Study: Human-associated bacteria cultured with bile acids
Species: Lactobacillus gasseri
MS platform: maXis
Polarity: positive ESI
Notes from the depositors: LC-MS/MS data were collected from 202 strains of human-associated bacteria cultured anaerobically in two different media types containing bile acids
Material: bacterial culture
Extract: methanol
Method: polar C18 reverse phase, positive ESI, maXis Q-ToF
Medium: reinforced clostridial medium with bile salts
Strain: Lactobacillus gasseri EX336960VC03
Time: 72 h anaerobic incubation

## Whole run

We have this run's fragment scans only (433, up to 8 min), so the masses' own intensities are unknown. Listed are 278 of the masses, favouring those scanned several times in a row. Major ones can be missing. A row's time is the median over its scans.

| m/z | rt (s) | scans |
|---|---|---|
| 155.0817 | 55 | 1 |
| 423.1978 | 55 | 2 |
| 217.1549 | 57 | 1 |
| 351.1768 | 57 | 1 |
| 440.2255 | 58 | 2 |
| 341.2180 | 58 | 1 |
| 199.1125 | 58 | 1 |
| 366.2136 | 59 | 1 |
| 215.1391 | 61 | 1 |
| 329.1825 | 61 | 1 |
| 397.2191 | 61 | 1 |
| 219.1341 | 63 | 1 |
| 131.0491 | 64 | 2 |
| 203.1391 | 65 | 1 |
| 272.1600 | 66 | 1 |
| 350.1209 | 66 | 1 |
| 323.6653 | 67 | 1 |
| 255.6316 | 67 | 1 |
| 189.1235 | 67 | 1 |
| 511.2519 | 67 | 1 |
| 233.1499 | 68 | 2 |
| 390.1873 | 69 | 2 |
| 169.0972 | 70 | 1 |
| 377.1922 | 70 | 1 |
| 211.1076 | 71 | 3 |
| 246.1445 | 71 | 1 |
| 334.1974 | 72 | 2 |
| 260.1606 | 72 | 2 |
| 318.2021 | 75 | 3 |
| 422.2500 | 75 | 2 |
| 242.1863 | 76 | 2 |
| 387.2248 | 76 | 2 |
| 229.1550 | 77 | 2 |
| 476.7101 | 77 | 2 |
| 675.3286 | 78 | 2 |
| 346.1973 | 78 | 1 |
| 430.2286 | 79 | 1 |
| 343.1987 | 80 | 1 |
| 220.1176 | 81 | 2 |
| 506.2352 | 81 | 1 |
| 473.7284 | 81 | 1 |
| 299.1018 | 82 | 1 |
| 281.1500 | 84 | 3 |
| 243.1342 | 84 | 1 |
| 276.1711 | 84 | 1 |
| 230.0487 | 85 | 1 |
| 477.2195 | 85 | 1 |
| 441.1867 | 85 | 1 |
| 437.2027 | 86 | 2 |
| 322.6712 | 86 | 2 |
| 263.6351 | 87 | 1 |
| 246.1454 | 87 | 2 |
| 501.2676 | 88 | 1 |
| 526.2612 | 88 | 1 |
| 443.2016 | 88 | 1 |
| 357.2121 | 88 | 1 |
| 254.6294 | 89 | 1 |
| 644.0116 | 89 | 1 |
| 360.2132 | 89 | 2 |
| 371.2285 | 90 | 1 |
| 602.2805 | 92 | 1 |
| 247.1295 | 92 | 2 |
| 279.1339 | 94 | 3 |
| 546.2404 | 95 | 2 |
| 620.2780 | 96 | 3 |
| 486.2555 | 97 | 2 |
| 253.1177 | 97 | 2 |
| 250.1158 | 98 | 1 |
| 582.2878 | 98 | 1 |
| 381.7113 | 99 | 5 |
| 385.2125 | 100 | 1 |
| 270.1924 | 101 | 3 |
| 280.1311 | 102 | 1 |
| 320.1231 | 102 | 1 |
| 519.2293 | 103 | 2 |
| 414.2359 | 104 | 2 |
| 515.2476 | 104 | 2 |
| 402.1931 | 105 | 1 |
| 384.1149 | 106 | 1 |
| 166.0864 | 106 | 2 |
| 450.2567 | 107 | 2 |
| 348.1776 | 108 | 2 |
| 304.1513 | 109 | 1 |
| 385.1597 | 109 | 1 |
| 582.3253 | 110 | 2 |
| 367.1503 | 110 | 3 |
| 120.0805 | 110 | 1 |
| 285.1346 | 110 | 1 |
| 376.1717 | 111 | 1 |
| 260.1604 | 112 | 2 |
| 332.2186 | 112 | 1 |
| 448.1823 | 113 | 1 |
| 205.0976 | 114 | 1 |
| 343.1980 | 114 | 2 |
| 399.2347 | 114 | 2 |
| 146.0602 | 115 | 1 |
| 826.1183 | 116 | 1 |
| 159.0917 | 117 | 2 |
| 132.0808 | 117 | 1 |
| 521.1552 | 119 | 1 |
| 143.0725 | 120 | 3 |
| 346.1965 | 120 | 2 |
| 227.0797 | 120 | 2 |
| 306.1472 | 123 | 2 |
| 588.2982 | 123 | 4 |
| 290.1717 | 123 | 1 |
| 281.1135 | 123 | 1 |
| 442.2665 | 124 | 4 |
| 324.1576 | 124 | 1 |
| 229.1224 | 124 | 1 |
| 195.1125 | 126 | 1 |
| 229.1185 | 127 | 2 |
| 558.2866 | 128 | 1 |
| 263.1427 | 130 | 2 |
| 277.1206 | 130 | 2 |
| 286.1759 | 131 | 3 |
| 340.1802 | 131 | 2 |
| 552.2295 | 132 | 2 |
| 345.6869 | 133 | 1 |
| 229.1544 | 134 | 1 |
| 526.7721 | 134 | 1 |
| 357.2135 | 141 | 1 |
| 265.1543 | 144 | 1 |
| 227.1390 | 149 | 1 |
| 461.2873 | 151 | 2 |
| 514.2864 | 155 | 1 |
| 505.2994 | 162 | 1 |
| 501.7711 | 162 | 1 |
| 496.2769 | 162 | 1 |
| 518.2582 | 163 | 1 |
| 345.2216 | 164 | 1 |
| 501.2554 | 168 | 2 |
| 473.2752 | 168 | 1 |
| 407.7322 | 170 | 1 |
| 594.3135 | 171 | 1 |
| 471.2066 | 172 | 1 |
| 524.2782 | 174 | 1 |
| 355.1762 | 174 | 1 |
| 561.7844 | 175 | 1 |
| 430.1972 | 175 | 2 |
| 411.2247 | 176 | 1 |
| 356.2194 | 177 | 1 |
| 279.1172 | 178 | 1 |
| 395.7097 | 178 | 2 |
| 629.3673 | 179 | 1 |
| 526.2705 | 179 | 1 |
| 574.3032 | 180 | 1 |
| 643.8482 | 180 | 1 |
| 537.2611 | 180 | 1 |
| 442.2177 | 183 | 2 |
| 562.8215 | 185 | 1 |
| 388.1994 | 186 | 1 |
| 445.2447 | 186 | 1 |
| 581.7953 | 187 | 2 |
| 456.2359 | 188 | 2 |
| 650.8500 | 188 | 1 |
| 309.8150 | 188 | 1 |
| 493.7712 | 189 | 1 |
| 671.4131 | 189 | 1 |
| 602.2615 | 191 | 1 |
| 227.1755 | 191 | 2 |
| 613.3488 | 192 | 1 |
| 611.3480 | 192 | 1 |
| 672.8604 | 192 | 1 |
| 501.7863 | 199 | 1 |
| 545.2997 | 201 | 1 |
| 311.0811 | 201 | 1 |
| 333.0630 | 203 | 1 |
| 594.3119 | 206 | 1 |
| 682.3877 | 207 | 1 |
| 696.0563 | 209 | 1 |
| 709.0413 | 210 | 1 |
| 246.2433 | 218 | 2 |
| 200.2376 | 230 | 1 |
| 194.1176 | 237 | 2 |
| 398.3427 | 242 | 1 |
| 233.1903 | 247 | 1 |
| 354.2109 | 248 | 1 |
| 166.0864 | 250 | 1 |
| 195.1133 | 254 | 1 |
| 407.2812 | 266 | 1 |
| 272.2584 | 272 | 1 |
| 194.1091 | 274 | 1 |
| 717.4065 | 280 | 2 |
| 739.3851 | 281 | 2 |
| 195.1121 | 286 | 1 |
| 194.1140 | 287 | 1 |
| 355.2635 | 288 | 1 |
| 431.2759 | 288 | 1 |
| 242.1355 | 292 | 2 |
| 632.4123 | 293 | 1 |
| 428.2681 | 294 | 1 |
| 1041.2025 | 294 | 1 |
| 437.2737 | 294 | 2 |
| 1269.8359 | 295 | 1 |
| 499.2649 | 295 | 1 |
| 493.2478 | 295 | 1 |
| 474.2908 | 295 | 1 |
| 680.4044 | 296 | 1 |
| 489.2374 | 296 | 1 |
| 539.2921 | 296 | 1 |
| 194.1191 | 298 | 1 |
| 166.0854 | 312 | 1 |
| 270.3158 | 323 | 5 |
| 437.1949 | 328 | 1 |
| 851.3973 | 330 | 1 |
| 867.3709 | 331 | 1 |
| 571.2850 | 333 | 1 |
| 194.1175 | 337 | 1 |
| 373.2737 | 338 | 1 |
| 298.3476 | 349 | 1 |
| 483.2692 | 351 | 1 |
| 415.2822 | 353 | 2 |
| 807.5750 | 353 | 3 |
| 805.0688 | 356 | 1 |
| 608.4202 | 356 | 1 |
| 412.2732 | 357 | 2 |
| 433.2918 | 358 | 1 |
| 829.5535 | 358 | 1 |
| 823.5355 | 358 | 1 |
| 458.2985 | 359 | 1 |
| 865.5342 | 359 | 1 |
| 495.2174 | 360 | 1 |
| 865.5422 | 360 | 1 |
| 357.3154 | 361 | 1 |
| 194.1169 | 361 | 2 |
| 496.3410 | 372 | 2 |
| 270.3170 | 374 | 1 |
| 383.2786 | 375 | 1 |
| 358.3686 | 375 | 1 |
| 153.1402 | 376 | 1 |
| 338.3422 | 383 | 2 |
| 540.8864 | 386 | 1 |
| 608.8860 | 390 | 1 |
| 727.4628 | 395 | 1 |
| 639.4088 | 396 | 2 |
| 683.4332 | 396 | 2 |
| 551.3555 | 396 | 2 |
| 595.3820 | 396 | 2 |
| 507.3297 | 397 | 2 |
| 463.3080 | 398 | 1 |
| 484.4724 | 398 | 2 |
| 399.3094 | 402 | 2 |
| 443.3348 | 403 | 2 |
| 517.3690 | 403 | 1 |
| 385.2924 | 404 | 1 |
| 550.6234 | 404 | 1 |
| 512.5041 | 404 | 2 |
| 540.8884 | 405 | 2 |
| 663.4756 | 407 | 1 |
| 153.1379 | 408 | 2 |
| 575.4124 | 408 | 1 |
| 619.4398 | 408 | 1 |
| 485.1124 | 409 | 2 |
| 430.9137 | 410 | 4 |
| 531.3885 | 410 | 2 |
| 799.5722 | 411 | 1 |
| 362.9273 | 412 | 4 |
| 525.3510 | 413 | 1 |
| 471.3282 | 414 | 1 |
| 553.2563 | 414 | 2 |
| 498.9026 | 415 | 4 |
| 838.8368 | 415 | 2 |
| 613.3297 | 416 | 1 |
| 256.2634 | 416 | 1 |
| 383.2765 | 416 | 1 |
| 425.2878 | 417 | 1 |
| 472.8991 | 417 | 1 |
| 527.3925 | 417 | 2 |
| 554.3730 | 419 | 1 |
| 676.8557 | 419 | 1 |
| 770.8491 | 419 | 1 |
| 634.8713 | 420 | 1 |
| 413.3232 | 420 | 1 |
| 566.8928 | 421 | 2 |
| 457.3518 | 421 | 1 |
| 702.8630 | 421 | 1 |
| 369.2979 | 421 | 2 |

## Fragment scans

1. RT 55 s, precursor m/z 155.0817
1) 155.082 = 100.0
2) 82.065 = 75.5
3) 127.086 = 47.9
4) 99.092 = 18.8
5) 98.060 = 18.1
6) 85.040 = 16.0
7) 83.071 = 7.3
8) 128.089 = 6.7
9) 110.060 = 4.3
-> Neutral losses: CO to 127.086. [M+H]+ of C7H10N2O2; probably Cyclo-prolylglycine, O=C1NCC(=O)N2CCCC12 or a near isomer. Estimated probability 0.81. Class: Carboxylic acids and derivatives.

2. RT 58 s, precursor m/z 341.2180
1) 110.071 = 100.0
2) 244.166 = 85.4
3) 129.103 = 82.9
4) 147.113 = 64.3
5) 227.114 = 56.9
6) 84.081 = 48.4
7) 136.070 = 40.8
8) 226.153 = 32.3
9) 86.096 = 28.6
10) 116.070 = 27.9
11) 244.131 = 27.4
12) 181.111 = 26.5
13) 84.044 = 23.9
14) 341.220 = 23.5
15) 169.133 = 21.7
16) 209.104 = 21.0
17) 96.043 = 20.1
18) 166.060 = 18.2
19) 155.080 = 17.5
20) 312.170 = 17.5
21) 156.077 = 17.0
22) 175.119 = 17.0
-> [M+H]+ of C16H28N4O4; probably prolylprolyllysine, NCCCCC(NC(=O)C1CCCN1C(=O)C1CCCN1)C(=O)O or a near isomer. A better scan would help confirm this. Estimated probability 0.71.
Ranked candidates for C16H28N4O4 [M+H]+: 32% prolylprolyllysine, NCCCCC(NC(=O)C1CCCN1C(=O)C1CCCN1)C(=O)O | 68% something else

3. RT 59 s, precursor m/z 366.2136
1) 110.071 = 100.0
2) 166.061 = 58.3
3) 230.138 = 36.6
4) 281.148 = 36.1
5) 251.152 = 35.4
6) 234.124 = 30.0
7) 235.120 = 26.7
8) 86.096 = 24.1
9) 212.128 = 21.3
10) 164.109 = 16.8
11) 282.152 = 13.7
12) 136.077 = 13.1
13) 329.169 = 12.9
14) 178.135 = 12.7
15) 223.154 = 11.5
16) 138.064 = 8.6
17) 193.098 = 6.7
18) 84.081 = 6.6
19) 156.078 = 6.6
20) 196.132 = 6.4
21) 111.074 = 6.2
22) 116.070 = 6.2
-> [M+H]+ of C17H27N5O4; a weak lead is CCC(C)C(N)C(=O)NC(Cc1cnc[nH]1)C(=O)N1CCCC1C(=O)O or something close to it. Estimated probability 0.52.

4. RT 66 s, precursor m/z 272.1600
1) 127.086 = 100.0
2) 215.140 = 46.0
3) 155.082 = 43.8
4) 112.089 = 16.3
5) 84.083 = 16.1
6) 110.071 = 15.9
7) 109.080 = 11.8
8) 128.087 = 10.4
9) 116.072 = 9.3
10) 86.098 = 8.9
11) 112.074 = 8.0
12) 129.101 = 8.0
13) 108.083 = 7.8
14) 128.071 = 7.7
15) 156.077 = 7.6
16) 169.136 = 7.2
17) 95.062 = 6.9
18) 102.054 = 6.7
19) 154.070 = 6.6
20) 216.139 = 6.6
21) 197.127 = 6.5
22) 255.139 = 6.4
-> [M+H]+ of C12H21N3O4; a weak lead is Gly-Pro-Val, CC(C)C(NC(=O)C1CCCN1C(=O)CN)C(=O)O or something close to it. Estimated probability 0.63.

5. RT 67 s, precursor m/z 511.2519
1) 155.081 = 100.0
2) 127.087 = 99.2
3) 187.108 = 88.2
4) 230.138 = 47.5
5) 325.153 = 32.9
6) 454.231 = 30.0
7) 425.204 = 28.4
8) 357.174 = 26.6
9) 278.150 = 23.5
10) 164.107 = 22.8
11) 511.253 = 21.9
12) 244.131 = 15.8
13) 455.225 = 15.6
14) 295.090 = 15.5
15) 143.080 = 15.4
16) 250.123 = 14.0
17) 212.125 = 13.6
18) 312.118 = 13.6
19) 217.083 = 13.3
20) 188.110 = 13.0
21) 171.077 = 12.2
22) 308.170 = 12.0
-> [M+H]+ of C22H34N6O8; a weak lead is CC(NC(=O)C1CCCN1C(=O)CNC(=O)C1CC(O)CN1C(=O)C1CCCN1C(=O)CN)C(=O)O or something close to it. Estimated probability 0.66.

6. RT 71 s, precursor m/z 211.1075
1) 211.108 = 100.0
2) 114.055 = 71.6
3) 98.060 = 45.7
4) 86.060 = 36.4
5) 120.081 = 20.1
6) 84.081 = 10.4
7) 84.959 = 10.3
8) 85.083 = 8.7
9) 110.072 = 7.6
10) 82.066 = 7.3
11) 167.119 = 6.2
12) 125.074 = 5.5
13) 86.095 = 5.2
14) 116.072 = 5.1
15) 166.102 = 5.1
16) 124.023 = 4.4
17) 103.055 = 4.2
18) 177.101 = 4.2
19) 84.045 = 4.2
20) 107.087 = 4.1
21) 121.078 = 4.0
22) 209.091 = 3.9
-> Neutral losses: C5H7NO3 to 82.066. [M+H]+ of C10H14N2O3; a weak lead is Cyclic-Pro-hyp, O=C1C2CC(O)CN2C(=O)C2CCCN12 or something close to it. Estimated probability 0.61.

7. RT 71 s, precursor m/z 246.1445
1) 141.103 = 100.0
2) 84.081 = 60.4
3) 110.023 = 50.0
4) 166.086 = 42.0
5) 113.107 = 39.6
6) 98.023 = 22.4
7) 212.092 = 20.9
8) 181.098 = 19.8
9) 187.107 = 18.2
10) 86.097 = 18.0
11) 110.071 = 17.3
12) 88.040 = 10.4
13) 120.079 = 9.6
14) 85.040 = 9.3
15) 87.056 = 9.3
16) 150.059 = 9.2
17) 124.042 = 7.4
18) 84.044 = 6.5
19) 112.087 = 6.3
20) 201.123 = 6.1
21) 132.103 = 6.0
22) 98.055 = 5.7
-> [M+H]+ of C10H19N3O4; a weak lead is Asn-Leu, CC(C)CC(NC(=O)C(N)CC(N)=O)C(=O)O or something close to it. Estimated probability 0.60. Class: Carboxylic acids and derivatives.

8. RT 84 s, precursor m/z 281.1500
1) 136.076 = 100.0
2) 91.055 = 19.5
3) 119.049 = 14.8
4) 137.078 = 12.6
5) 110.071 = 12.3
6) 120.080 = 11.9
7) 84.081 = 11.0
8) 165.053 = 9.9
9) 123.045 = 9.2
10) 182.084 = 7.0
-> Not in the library, but it fragments like Gly-Tyr (NCC(=O)NC(Cc1ccc(O)cc1)C(=O)O) offset by +42.0470 = +C3H6. 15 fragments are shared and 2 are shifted. Ion C14H21N2O4+, neutral C14H20N2O4. The scaffold is a hypothesis.

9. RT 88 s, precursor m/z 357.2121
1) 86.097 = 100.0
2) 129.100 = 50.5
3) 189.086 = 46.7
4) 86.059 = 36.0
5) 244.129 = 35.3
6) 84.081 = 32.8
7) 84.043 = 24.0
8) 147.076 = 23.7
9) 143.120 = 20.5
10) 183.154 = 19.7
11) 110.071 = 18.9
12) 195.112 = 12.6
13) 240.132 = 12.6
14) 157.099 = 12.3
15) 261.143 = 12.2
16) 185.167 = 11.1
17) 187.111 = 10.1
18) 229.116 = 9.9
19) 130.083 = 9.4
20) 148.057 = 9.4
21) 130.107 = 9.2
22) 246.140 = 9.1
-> [M+H]+ of C16H28N4O5; a weak lead is Ile-Pro-Gln, CCC(C)C(N)C(=O)N1CCCC1C(=O)NC(CCC(N)=O)C(=O)O or something close to it. A better scan would help confirm this. Estimated probability 0.51.
Ranked candidates for C16H28N4O5 [M+H]+: 31% Ile-Pro-Gln, CCC(C)C(N)C(=O)N1CCCC1C(=O)NC(CCC(N)=O)C(=O)O | 16% Leu-Pro-Gln, CC(C)CC(N)C(=O)N1CCCC1C(=O)NC(CCC(N)=O)C(=O)O | 53% something else

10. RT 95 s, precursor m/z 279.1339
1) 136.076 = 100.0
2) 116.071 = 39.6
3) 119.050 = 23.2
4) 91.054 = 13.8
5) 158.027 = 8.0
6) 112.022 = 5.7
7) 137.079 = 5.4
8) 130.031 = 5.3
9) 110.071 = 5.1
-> C14H18N2O4, [M+H]+: tyrosyl-proline or an isomer (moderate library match). NC(Cc1ccc(O)cc1)C(=O)N1CCCC1C(=O)O. Class: Organic acids and derivatives / Carboxylic acids and derivatives.

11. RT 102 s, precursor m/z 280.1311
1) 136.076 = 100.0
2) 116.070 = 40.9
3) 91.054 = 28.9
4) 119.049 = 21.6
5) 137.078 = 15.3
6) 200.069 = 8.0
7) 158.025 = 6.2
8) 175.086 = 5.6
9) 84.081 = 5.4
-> [M+H]+ of C13H17N3O4; a weak lead is asparaginyl-phenylalanine, NC(=O)CC(N)C(=O)NC(Cc1ccccc1)C(=O)O or something close to it. Estimated probability 0.51. Class: Carboxylic acids and derivatives.

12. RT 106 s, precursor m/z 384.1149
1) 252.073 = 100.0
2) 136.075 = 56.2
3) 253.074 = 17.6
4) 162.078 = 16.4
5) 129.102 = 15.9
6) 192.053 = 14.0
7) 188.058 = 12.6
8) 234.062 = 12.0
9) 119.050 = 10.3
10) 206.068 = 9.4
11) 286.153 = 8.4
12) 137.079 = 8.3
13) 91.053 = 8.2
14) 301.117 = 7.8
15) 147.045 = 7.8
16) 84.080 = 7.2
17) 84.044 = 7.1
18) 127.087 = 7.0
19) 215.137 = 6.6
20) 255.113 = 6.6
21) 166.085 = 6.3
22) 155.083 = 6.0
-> Neutral losses: C5H8O4 to 252.073. [M+H]+ of C14H17N5O8, probably S-N6-succinyladenosine, O=C(O)CC(Nc1ncnc2c1ncn2C1OC(CO)C(O)C1O)C(=O)O. Estimated probability 0.78. Class: Purine nucleosides.
Ranked candidates for C14H17N5O8 [M+H]+: 78% S-N6-succinyladenosine, O=C(O)CC(Nc1ncnc2c1ncn2C1OC(CO)C(O)C1O)C(=O)O | 22% something else

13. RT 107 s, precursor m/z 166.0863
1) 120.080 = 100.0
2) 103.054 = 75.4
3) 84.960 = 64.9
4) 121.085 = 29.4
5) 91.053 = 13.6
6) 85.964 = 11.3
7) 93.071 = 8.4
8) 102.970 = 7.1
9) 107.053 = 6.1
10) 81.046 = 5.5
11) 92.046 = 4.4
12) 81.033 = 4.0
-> Neutral losses: CH2O2 to 120.080. [M+H]+ of C9H11NO2, probably Phenylalanine, NC(Cc1ccccc1)C(=O)O. Estimated probability 0.85. Class: Carboxylic acids and derivatives. A better scan would help confirm this.
Ranked candidates for C9H11NO2 [M+H]+: 85% Phenylalanine, NC(Cc1ccccc1)C(=O)O | 15% something else

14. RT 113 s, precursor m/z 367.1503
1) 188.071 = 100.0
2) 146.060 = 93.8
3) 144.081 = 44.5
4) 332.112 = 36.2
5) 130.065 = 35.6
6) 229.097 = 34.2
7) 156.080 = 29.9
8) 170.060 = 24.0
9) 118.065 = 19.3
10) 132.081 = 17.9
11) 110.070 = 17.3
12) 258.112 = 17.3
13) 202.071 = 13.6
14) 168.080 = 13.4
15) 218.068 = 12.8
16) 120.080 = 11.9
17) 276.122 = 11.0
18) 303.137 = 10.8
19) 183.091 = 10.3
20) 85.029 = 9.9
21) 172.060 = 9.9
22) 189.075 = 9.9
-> [M+H]+ of C17H22N2O7. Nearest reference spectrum 1-beta-D-Glucopyranosyl-L-tryptophan, NC(Cc1cn(C2OC(CO)C(O)C(O)C2O)c2ccccc12)C(=O)O; the fit is partial, so an isomer is as likely.

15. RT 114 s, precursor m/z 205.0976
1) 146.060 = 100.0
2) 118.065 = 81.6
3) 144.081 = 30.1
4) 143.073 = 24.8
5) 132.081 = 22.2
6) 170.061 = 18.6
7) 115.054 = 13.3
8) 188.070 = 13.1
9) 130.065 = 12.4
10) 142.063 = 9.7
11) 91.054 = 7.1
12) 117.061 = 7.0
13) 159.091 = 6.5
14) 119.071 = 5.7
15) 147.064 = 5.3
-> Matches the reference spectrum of Tryptophan. Formula C11H12N2O2, ion [M+H]+, structure NC(Cc1c[nH]c2ccccc12)C(=O)O. No standard was run, so an isomer is possible.

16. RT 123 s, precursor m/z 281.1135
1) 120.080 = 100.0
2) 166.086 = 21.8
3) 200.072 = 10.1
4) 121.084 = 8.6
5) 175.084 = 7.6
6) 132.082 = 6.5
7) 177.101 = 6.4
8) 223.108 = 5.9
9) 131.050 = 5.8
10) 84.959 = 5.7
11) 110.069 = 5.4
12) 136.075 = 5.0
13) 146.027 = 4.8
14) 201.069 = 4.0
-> [M+H]+ of C13H16N2O5: Asp-Phe, NC(CC(=O)O)C(=O)NC(Cc1ccccc1)C(=O)O, or an isomer much like it. Estimated probability 0.91. Class: Carboxylic acids and derivatives.

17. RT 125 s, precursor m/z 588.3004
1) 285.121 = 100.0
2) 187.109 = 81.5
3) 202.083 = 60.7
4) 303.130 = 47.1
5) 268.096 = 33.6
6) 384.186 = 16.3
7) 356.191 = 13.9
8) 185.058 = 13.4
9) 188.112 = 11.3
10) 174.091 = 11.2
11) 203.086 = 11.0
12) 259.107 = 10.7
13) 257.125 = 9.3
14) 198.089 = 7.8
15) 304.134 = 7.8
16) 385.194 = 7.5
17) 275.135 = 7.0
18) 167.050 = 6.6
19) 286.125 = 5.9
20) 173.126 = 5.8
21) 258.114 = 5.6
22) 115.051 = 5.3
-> Ion C24H42N7O10+, likely [M+H]+ of C24H41N7O10; structure open. Estimated probability 0.94. Class: Carboxylic acids and derivatives.

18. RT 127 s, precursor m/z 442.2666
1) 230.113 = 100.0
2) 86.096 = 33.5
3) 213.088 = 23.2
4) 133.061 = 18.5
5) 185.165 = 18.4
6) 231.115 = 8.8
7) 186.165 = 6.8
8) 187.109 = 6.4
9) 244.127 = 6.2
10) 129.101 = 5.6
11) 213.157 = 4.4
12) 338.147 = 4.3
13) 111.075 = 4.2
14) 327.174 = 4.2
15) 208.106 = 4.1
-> Ion C20H36N5O6+, likely [M+H]+ of C20H35N5O6; structure open. Estimated probability 0.94.
Ranked candidates for C20H35N5O6 [M+H]+: 9% CC(C)CC(N)C(=O)NC(C(=O)N1CCCC1C(=O)NC(CC(N)=O)C(=O)O)C(C)C (in silico) | 6% CCC(C)C(N)C(=O)NC(C(=O)N1CCCC1C(=O)NC(CC(N)=O)C(=O)O)C(C)C (in silico) | 85% something else

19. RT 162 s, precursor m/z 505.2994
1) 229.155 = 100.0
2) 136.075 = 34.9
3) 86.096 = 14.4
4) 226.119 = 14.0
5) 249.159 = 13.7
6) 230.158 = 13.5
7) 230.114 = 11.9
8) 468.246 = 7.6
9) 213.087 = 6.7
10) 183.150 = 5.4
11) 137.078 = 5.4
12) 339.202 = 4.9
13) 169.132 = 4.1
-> [M+H]+ of C26H40N4O6; a weak lead is CCC(C)C(NC(=O)C1CCCN1C(=O)C(NC(=O)C(N)Cc1ccc(O)cc1)C(C)CC)C(=O)O or something close to it. Estimated probability 0.52.
Ranked candidates for C26H40N4O6 [M+H]+: 38% CCC(C)C(NC(=O)C1CCCN1C(=O)C(NC(=O)C(N)Cc1ccc(O)cc1)C(C)CC)C(=O)O | 3% CCC(C)C(NC(=O)C1CCCN1C(=O)C(CC(C)C)NC(=O)C(N)Cc1ccc(O)cc1)C(=O)O (in silico) | 3% CCC(C)C(NC(=O)C(N)Cc1ccc(O)cc1)C(=O)N1CCCC1C(=O)NC(CC(C)C)C(=O)O (in silico) | 56% something else

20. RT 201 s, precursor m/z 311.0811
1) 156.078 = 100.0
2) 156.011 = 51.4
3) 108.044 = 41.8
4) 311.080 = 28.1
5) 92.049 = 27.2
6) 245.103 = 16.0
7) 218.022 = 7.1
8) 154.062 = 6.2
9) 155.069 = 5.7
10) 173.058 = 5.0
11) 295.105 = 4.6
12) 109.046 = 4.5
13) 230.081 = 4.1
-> C12H14N4O4S, seen as [M+H]+. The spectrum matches Sulfadimethoxine, COc1cc(NS(=O)(=O)c2ccc(N)cc2)nc(OC)n1 (MSI level 2). The isomer Sulfadoxine (COc1ncnc(NS(=O)(=O)c2ccc(N)cc2)c1OC) fits about as well.

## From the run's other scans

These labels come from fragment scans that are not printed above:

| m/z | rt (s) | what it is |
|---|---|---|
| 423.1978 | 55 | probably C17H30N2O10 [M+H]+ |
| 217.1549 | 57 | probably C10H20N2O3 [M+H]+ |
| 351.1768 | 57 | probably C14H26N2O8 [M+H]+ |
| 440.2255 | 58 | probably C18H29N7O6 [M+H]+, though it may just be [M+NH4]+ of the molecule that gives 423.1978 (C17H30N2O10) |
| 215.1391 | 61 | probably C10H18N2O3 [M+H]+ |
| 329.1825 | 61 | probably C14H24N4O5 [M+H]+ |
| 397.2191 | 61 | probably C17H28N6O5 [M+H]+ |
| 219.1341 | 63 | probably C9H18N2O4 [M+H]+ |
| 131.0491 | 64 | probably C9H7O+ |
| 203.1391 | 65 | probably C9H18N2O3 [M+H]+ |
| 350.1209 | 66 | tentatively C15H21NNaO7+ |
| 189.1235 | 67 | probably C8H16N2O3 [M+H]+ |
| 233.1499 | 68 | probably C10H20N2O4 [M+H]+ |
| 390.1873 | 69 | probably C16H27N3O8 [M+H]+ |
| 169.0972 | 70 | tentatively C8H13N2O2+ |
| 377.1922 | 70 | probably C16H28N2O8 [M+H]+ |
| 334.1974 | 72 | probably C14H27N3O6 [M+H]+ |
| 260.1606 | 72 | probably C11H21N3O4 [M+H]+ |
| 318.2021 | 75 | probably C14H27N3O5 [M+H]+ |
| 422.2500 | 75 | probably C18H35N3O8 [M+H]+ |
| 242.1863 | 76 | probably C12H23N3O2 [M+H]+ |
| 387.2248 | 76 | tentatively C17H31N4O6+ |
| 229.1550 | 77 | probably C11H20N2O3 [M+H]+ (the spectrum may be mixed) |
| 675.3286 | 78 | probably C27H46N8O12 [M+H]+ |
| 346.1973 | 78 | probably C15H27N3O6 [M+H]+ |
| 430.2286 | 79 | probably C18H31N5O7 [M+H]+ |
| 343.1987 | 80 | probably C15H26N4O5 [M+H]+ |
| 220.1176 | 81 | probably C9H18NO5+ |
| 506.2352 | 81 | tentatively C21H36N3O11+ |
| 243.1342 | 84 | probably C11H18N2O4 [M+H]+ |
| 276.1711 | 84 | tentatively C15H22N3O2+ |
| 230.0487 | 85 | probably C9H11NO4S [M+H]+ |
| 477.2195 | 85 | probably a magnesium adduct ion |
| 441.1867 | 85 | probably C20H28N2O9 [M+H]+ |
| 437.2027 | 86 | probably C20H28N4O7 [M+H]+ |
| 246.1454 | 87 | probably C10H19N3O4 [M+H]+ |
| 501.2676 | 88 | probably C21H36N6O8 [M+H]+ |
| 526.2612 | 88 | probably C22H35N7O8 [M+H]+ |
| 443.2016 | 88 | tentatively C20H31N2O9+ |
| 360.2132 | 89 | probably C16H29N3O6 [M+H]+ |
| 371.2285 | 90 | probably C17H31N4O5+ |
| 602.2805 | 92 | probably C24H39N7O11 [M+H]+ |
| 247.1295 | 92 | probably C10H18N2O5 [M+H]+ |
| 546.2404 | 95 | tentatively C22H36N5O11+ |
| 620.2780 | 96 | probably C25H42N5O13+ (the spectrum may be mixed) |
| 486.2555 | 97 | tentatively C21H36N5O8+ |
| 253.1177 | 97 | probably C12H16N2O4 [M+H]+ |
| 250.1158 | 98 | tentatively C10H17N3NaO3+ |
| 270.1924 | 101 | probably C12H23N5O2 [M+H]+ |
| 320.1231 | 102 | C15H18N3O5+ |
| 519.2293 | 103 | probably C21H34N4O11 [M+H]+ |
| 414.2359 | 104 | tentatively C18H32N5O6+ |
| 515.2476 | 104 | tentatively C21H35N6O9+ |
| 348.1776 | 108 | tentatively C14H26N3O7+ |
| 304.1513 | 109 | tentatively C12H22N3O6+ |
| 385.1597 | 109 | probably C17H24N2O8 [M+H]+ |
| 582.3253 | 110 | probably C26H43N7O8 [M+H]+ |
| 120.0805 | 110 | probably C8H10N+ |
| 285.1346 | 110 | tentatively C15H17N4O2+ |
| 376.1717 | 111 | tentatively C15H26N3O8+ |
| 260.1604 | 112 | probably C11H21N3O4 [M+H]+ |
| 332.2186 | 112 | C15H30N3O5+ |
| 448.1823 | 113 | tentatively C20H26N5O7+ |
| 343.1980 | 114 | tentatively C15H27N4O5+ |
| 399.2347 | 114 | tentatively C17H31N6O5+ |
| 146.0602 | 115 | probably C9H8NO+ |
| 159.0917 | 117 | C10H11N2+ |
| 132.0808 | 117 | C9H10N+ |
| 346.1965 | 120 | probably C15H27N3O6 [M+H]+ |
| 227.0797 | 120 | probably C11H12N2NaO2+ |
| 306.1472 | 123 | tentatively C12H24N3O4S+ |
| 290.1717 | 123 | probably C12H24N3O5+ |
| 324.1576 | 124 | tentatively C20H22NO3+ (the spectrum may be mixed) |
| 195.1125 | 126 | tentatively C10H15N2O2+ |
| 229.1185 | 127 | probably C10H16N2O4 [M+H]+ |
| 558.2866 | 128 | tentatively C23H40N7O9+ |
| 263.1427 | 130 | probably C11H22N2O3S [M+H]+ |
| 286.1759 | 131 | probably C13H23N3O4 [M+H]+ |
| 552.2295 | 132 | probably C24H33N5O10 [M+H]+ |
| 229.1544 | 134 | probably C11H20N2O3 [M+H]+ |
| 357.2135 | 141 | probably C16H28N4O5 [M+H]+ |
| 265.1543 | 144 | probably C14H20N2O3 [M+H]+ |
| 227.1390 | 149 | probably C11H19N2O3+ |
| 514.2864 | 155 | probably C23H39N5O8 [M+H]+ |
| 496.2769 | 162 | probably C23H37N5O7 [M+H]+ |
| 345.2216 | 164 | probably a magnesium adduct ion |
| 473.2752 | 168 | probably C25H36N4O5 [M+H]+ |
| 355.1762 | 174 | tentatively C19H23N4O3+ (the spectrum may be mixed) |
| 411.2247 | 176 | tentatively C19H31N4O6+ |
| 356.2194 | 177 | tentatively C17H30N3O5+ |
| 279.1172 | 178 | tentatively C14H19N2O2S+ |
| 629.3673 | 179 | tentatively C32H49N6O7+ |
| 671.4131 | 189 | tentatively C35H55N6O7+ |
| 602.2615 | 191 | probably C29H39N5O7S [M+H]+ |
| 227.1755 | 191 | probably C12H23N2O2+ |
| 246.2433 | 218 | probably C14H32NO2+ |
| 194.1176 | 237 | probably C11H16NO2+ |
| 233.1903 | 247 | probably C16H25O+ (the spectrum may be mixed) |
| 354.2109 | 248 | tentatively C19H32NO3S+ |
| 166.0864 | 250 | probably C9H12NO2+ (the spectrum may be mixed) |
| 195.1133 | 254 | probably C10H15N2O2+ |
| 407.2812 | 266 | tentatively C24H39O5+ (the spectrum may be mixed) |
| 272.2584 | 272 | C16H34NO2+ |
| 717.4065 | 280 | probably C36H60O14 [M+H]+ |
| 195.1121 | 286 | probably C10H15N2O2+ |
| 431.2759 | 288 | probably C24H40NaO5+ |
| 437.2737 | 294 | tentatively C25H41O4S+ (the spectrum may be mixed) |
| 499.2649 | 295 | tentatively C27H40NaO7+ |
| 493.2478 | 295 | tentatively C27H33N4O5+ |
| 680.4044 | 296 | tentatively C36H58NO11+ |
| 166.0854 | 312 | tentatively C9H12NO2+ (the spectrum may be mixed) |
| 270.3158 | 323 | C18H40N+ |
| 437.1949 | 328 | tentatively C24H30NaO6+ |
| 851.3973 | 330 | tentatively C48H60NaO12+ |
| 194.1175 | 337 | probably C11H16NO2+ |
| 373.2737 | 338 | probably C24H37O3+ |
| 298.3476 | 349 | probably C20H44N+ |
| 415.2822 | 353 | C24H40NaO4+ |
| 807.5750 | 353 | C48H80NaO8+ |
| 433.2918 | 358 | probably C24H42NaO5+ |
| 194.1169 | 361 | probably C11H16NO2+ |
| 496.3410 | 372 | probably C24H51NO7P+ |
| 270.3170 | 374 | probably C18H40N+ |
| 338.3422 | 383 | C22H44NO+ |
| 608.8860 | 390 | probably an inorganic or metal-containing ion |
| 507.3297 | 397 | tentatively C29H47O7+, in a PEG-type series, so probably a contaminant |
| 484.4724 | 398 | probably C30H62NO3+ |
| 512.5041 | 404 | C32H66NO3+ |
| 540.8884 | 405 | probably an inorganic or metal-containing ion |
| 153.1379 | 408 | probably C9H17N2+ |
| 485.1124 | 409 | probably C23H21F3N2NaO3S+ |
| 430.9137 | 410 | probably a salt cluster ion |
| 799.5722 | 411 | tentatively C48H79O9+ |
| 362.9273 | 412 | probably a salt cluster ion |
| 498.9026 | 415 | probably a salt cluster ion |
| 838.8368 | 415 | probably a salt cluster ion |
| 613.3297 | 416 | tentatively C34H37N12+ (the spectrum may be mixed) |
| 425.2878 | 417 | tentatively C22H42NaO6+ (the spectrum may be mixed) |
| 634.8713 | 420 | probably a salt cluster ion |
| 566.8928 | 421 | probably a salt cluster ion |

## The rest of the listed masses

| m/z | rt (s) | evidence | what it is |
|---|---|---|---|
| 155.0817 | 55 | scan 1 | likely Cyclo-prolylglycine or an isomer, C7H10N2O2 [M+H]+ |
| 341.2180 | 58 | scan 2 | likely prolylprolyllysine or an isomer, C16H28N4O4 [M+H]+ |
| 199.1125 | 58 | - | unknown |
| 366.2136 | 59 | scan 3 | tentatively CCC(C)C(N)C(=O)NC(Cc1cnc[nH]1)C(=O)N1CCCC1C(=O)O or an isomer, C17H27N5O4 [M+H]+ |
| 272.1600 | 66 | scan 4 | tentatively Gly-Pro-Val or an isomer, C12H21N3O4 [M+H]+ |
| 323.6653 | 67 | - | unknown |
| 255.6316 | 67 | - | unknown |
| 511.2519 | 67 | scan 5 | tentatively CC(NC(=O)C1CCCN1C(=O)CNC(=O)C1CC(O)CN1C(=O)C1CCCN1C(=O)CN)C(=O)O or an isomer, C22H34N6O8 [M+H]+ |
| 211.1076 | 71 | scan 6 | tentatively Cyclic-Pro-hyp or an isomer, C10H14N2O3 [M+H]+ |
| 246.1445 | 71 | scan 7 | tentatively Asn-Leu or an isomer, C10H19N3O4 [M+H]+ |
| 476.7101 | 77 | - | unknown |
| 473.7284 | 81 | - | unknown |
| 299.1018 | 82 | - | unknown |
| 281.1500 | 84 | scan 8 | C14H21N2O4+ |
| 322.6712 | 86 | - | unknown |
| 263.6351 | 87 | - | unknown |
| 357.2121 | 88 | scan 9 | tentatively Ile-Pro-Gln or an isomer, C16H28N4O5 [M+H]+ |
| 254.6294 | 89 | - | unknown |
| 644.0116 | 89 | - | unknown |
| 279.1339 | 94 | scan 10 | tentatively tyrosyl-proline or an isomer, C14H18N2O4 [M+H]+ |
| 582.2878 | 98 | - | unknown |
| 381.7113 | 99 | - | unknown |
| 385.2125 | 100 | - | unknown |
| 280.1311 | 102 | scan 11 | tentatively asparaginyl-phenylalanine or an isomer, C13H17N3O4 [M+H]+ |
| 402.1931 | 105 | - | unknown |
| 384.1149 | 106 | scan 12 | likely S-N6-succinyladenosine, C14H17N5O8 [M+H]+ |
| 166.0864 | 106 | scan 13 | likely Phenylalanine, C9H11NO2 [M+H]+ |
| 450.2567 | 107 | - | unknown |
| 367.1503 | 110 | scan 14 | tentatively 1-beta-D-Glucopyranosyl-L-tryptophan or an isomer, C17H22N2O7 [M+H]+ |
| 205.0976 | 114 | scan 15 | putatively Tryptophan, C11H12N2O2 [M+H]+ |
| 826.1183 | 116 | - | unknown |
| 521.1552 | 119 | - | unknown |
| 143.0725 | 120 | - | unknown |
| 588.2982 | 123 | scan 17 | probably C24H41N7O10 [M+H]+ |
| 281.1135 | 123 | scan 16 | Asp-Phe or an isomer, C13H16N2O5 [M+H]+ |
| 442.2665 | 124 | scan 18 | probably C20H35N5O6 [M+H]+ |
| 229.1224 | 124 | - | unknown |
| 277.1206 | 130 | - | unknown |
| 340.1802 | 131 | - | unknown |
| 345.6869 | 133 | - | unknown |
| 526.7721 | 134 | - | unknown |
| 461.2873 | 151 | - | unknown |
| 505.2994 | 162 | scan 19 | tentatively CCC(C)C(NC(=O)C1CCCN1C(=O)C(NC(=O)C(N)Cc1ccc(O)cc1)C(C)CC)C(=O)O or an isomer, C26H40N4O6 [M+H]+ |
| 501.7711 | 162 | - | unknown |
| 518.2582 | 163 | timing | probably [M+Na]+ of the molecule that gives 496.2769 (C23H37N5O7) |
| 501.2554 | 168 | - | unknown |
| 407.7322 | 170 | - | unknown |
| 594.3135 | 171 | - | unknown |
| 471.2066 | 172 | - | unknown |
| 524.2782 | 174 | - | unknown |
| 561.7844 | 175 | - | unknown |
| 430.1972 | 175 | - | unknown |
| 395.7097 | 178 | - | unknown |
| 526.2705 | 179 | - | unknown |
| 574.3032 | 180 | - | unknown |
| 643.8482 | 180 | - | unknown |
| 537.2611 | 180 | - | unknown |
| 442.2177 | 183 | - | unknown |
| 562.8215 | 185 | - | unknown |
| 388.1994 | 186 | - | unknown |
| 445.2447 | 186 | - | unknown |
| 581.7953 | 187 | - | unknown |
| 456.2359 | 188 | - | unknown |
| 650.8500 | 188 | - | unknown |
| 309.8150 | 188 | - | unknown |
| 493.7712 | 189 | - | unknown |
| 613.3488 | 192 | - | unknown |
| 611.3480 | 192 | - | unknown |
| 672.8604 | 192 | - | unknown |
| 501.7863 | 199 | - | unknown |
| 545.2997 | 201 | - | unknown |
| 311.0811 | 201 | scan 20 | putatively Sulfadimethoxine or an isomer, C12H14N4O4S [M+H]+, often an added standard |
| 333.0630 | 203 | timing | probably [M+Na]+ of the molecule that gives 311.0811 (putatively Sulfadimethoxine or an isomer), often an added standard |
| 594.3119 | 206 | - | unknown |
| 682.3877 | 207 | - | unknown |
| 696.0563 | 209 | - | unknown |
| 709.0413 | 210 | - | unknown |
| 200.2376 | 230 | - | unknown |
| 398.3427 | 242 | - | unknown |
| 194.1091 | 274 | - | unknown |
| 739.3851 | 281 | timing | probably [M+Na]+ of the molecule that gives 717.4065 (C36H60O14) |
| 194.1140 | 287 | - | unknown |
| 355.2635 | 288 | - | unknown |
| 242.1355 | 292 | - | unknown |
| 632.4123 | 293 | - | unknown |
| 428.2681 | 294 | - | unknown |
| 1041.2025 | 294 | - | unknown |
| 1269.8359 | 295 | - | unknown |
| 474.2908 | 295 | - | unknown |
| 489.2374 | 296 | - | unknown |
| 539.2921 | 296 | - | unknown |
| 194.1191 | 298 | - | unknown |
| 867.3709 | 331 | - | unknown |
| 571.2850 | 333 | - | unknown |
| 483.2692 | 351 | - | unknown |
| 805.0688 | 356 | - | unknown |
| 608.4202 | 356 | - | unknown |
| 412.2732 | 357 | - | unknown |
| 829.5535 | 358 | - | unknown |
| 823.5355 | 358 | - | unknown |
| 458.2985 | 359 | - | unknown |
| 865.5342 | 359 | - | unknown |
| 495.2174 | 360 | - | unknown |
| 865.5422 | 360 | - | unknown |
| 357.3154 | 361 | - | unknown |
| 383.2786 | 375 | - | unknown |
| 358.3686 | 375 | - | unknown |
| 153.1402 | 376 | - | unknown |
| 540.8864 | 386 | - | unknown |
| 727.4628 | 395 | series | likely an ethoxylated polymer, one of a series 44.026 Da apart in neutral mass |
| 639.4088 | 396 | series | likely an ethoxylated polymer, one of a series 44.026 Da apart in neutral mass |
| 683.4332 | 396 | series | likely an ethoxylated polymer, one of a series 44.026 Da apart in neutral mass |
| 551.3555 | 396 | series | likely an ethoxylated polymer, one of a series 44.026 Da apart in neutral mass |
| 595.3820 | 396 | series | likely an ethoxylated polymer, one of a series 44.026 Da apart in neutral mass |
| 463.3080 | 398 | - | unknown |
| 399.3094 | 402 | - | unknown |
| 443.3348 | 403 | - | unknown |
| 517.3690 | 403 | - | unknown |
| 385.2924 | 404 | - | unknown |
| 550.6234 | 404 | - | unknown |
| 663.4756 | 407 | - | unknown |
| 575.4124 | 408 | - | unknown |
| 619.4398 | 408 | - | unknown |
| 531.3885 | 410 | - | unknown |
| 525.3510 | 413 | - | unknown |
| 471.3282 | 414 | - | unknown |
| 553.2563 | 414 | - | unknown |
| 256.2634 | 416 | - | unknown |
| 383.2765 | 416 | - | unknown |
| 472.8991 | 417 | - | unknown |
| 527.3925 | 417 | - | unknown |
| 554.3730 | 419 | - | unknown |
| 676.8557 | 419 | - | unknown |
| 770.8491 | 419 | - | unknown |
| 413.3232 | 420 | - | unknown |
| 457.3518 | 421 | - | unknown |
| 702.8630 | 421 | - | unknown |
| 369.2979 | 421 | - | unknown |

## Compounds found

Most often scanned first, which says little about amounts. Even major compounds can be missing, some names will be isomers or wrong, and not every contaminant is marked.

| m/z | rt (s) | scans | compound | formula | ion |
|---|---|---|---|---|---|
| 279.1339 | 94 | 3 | tentatively tyrosyl-proline or an isomer | C14H18N2O4 | [M+H]+ |
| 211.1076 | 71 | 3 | tentatively Cyclic-Pro-hyp or an isomer | C10H14N2O3 | [M+H]+ |
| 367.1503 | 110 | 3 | tentatively 1-beta-D-Glucopyranosyl-L-tryptophan or an isomer | C17H22N2O7 | [M+H]+ |
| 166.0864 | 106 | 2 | likely Phenylalanine | C9H11NO2 | [M+H]+ |
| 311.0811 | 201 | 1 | putatively Sulfadimethoxine or an isomer, often an added standard | C12H14N4O4S | [M+H]+ |
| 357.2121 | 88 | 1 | tentatively Ile-Pro-Gln or an isomer | C16H28N4O5 | [M+H]+ |
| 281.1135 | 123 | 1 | Asp-Phe or an isomer | C13H16N2O5 | [M+H]+ |
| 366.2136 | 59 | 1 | tentatively CCC(C)C(N)C(=O)NC(Cc1cnc[nH]1)C(=O)N1CCCC1C(=O)O or an isomer | C17H27N5O4 | [M+H]+ |
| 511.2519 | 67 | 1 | tentatively CC(NC(=O)C1CCCN1C(=O)CNC(=O)C1CC(O)CN1C(=O)C1CCCN1C(=O)CN)C(=O)O or an isomer | C22H34N6O8 | [M+H]+ |
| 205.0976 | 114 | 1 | putatively Tryptophan | C11H12N2O2 | [M+H]+ |
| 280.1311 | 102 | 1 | tentatively asparaginyl-phenylalanine or an isomer | C13H17N3O4 | [M+H]+ |
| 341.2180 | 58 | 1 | likely prolylprolyllysine or an isomer | C16H28N4O4 | [M+H]+ |
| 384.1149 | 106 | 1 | likely S-N6-succinyladenosine | C14H17N5O8 | [M+H]+ |
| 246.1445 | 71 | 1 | tentatively Asn-Leu or an isomer | C10H19N3O4 | [M+H]+ |
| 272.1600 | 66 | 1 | tentatively Gly-Pro-Val or an isomer | C12H21N3O4 | [M+H]+ |
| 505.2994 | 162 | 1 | tentatively CCC(C)C(NC(=O)C1CCCN1C(=O)C(NC(=O)C(N)Cc1ccc(O)cc1)C(C)CC)C(=O)O or an isomer | C26H40N4O6 | [M+H]+ |
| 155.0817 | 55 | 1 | likely Cyclo-prolylglycine or an isomer | C7H10N2O2 | [M+H]+ |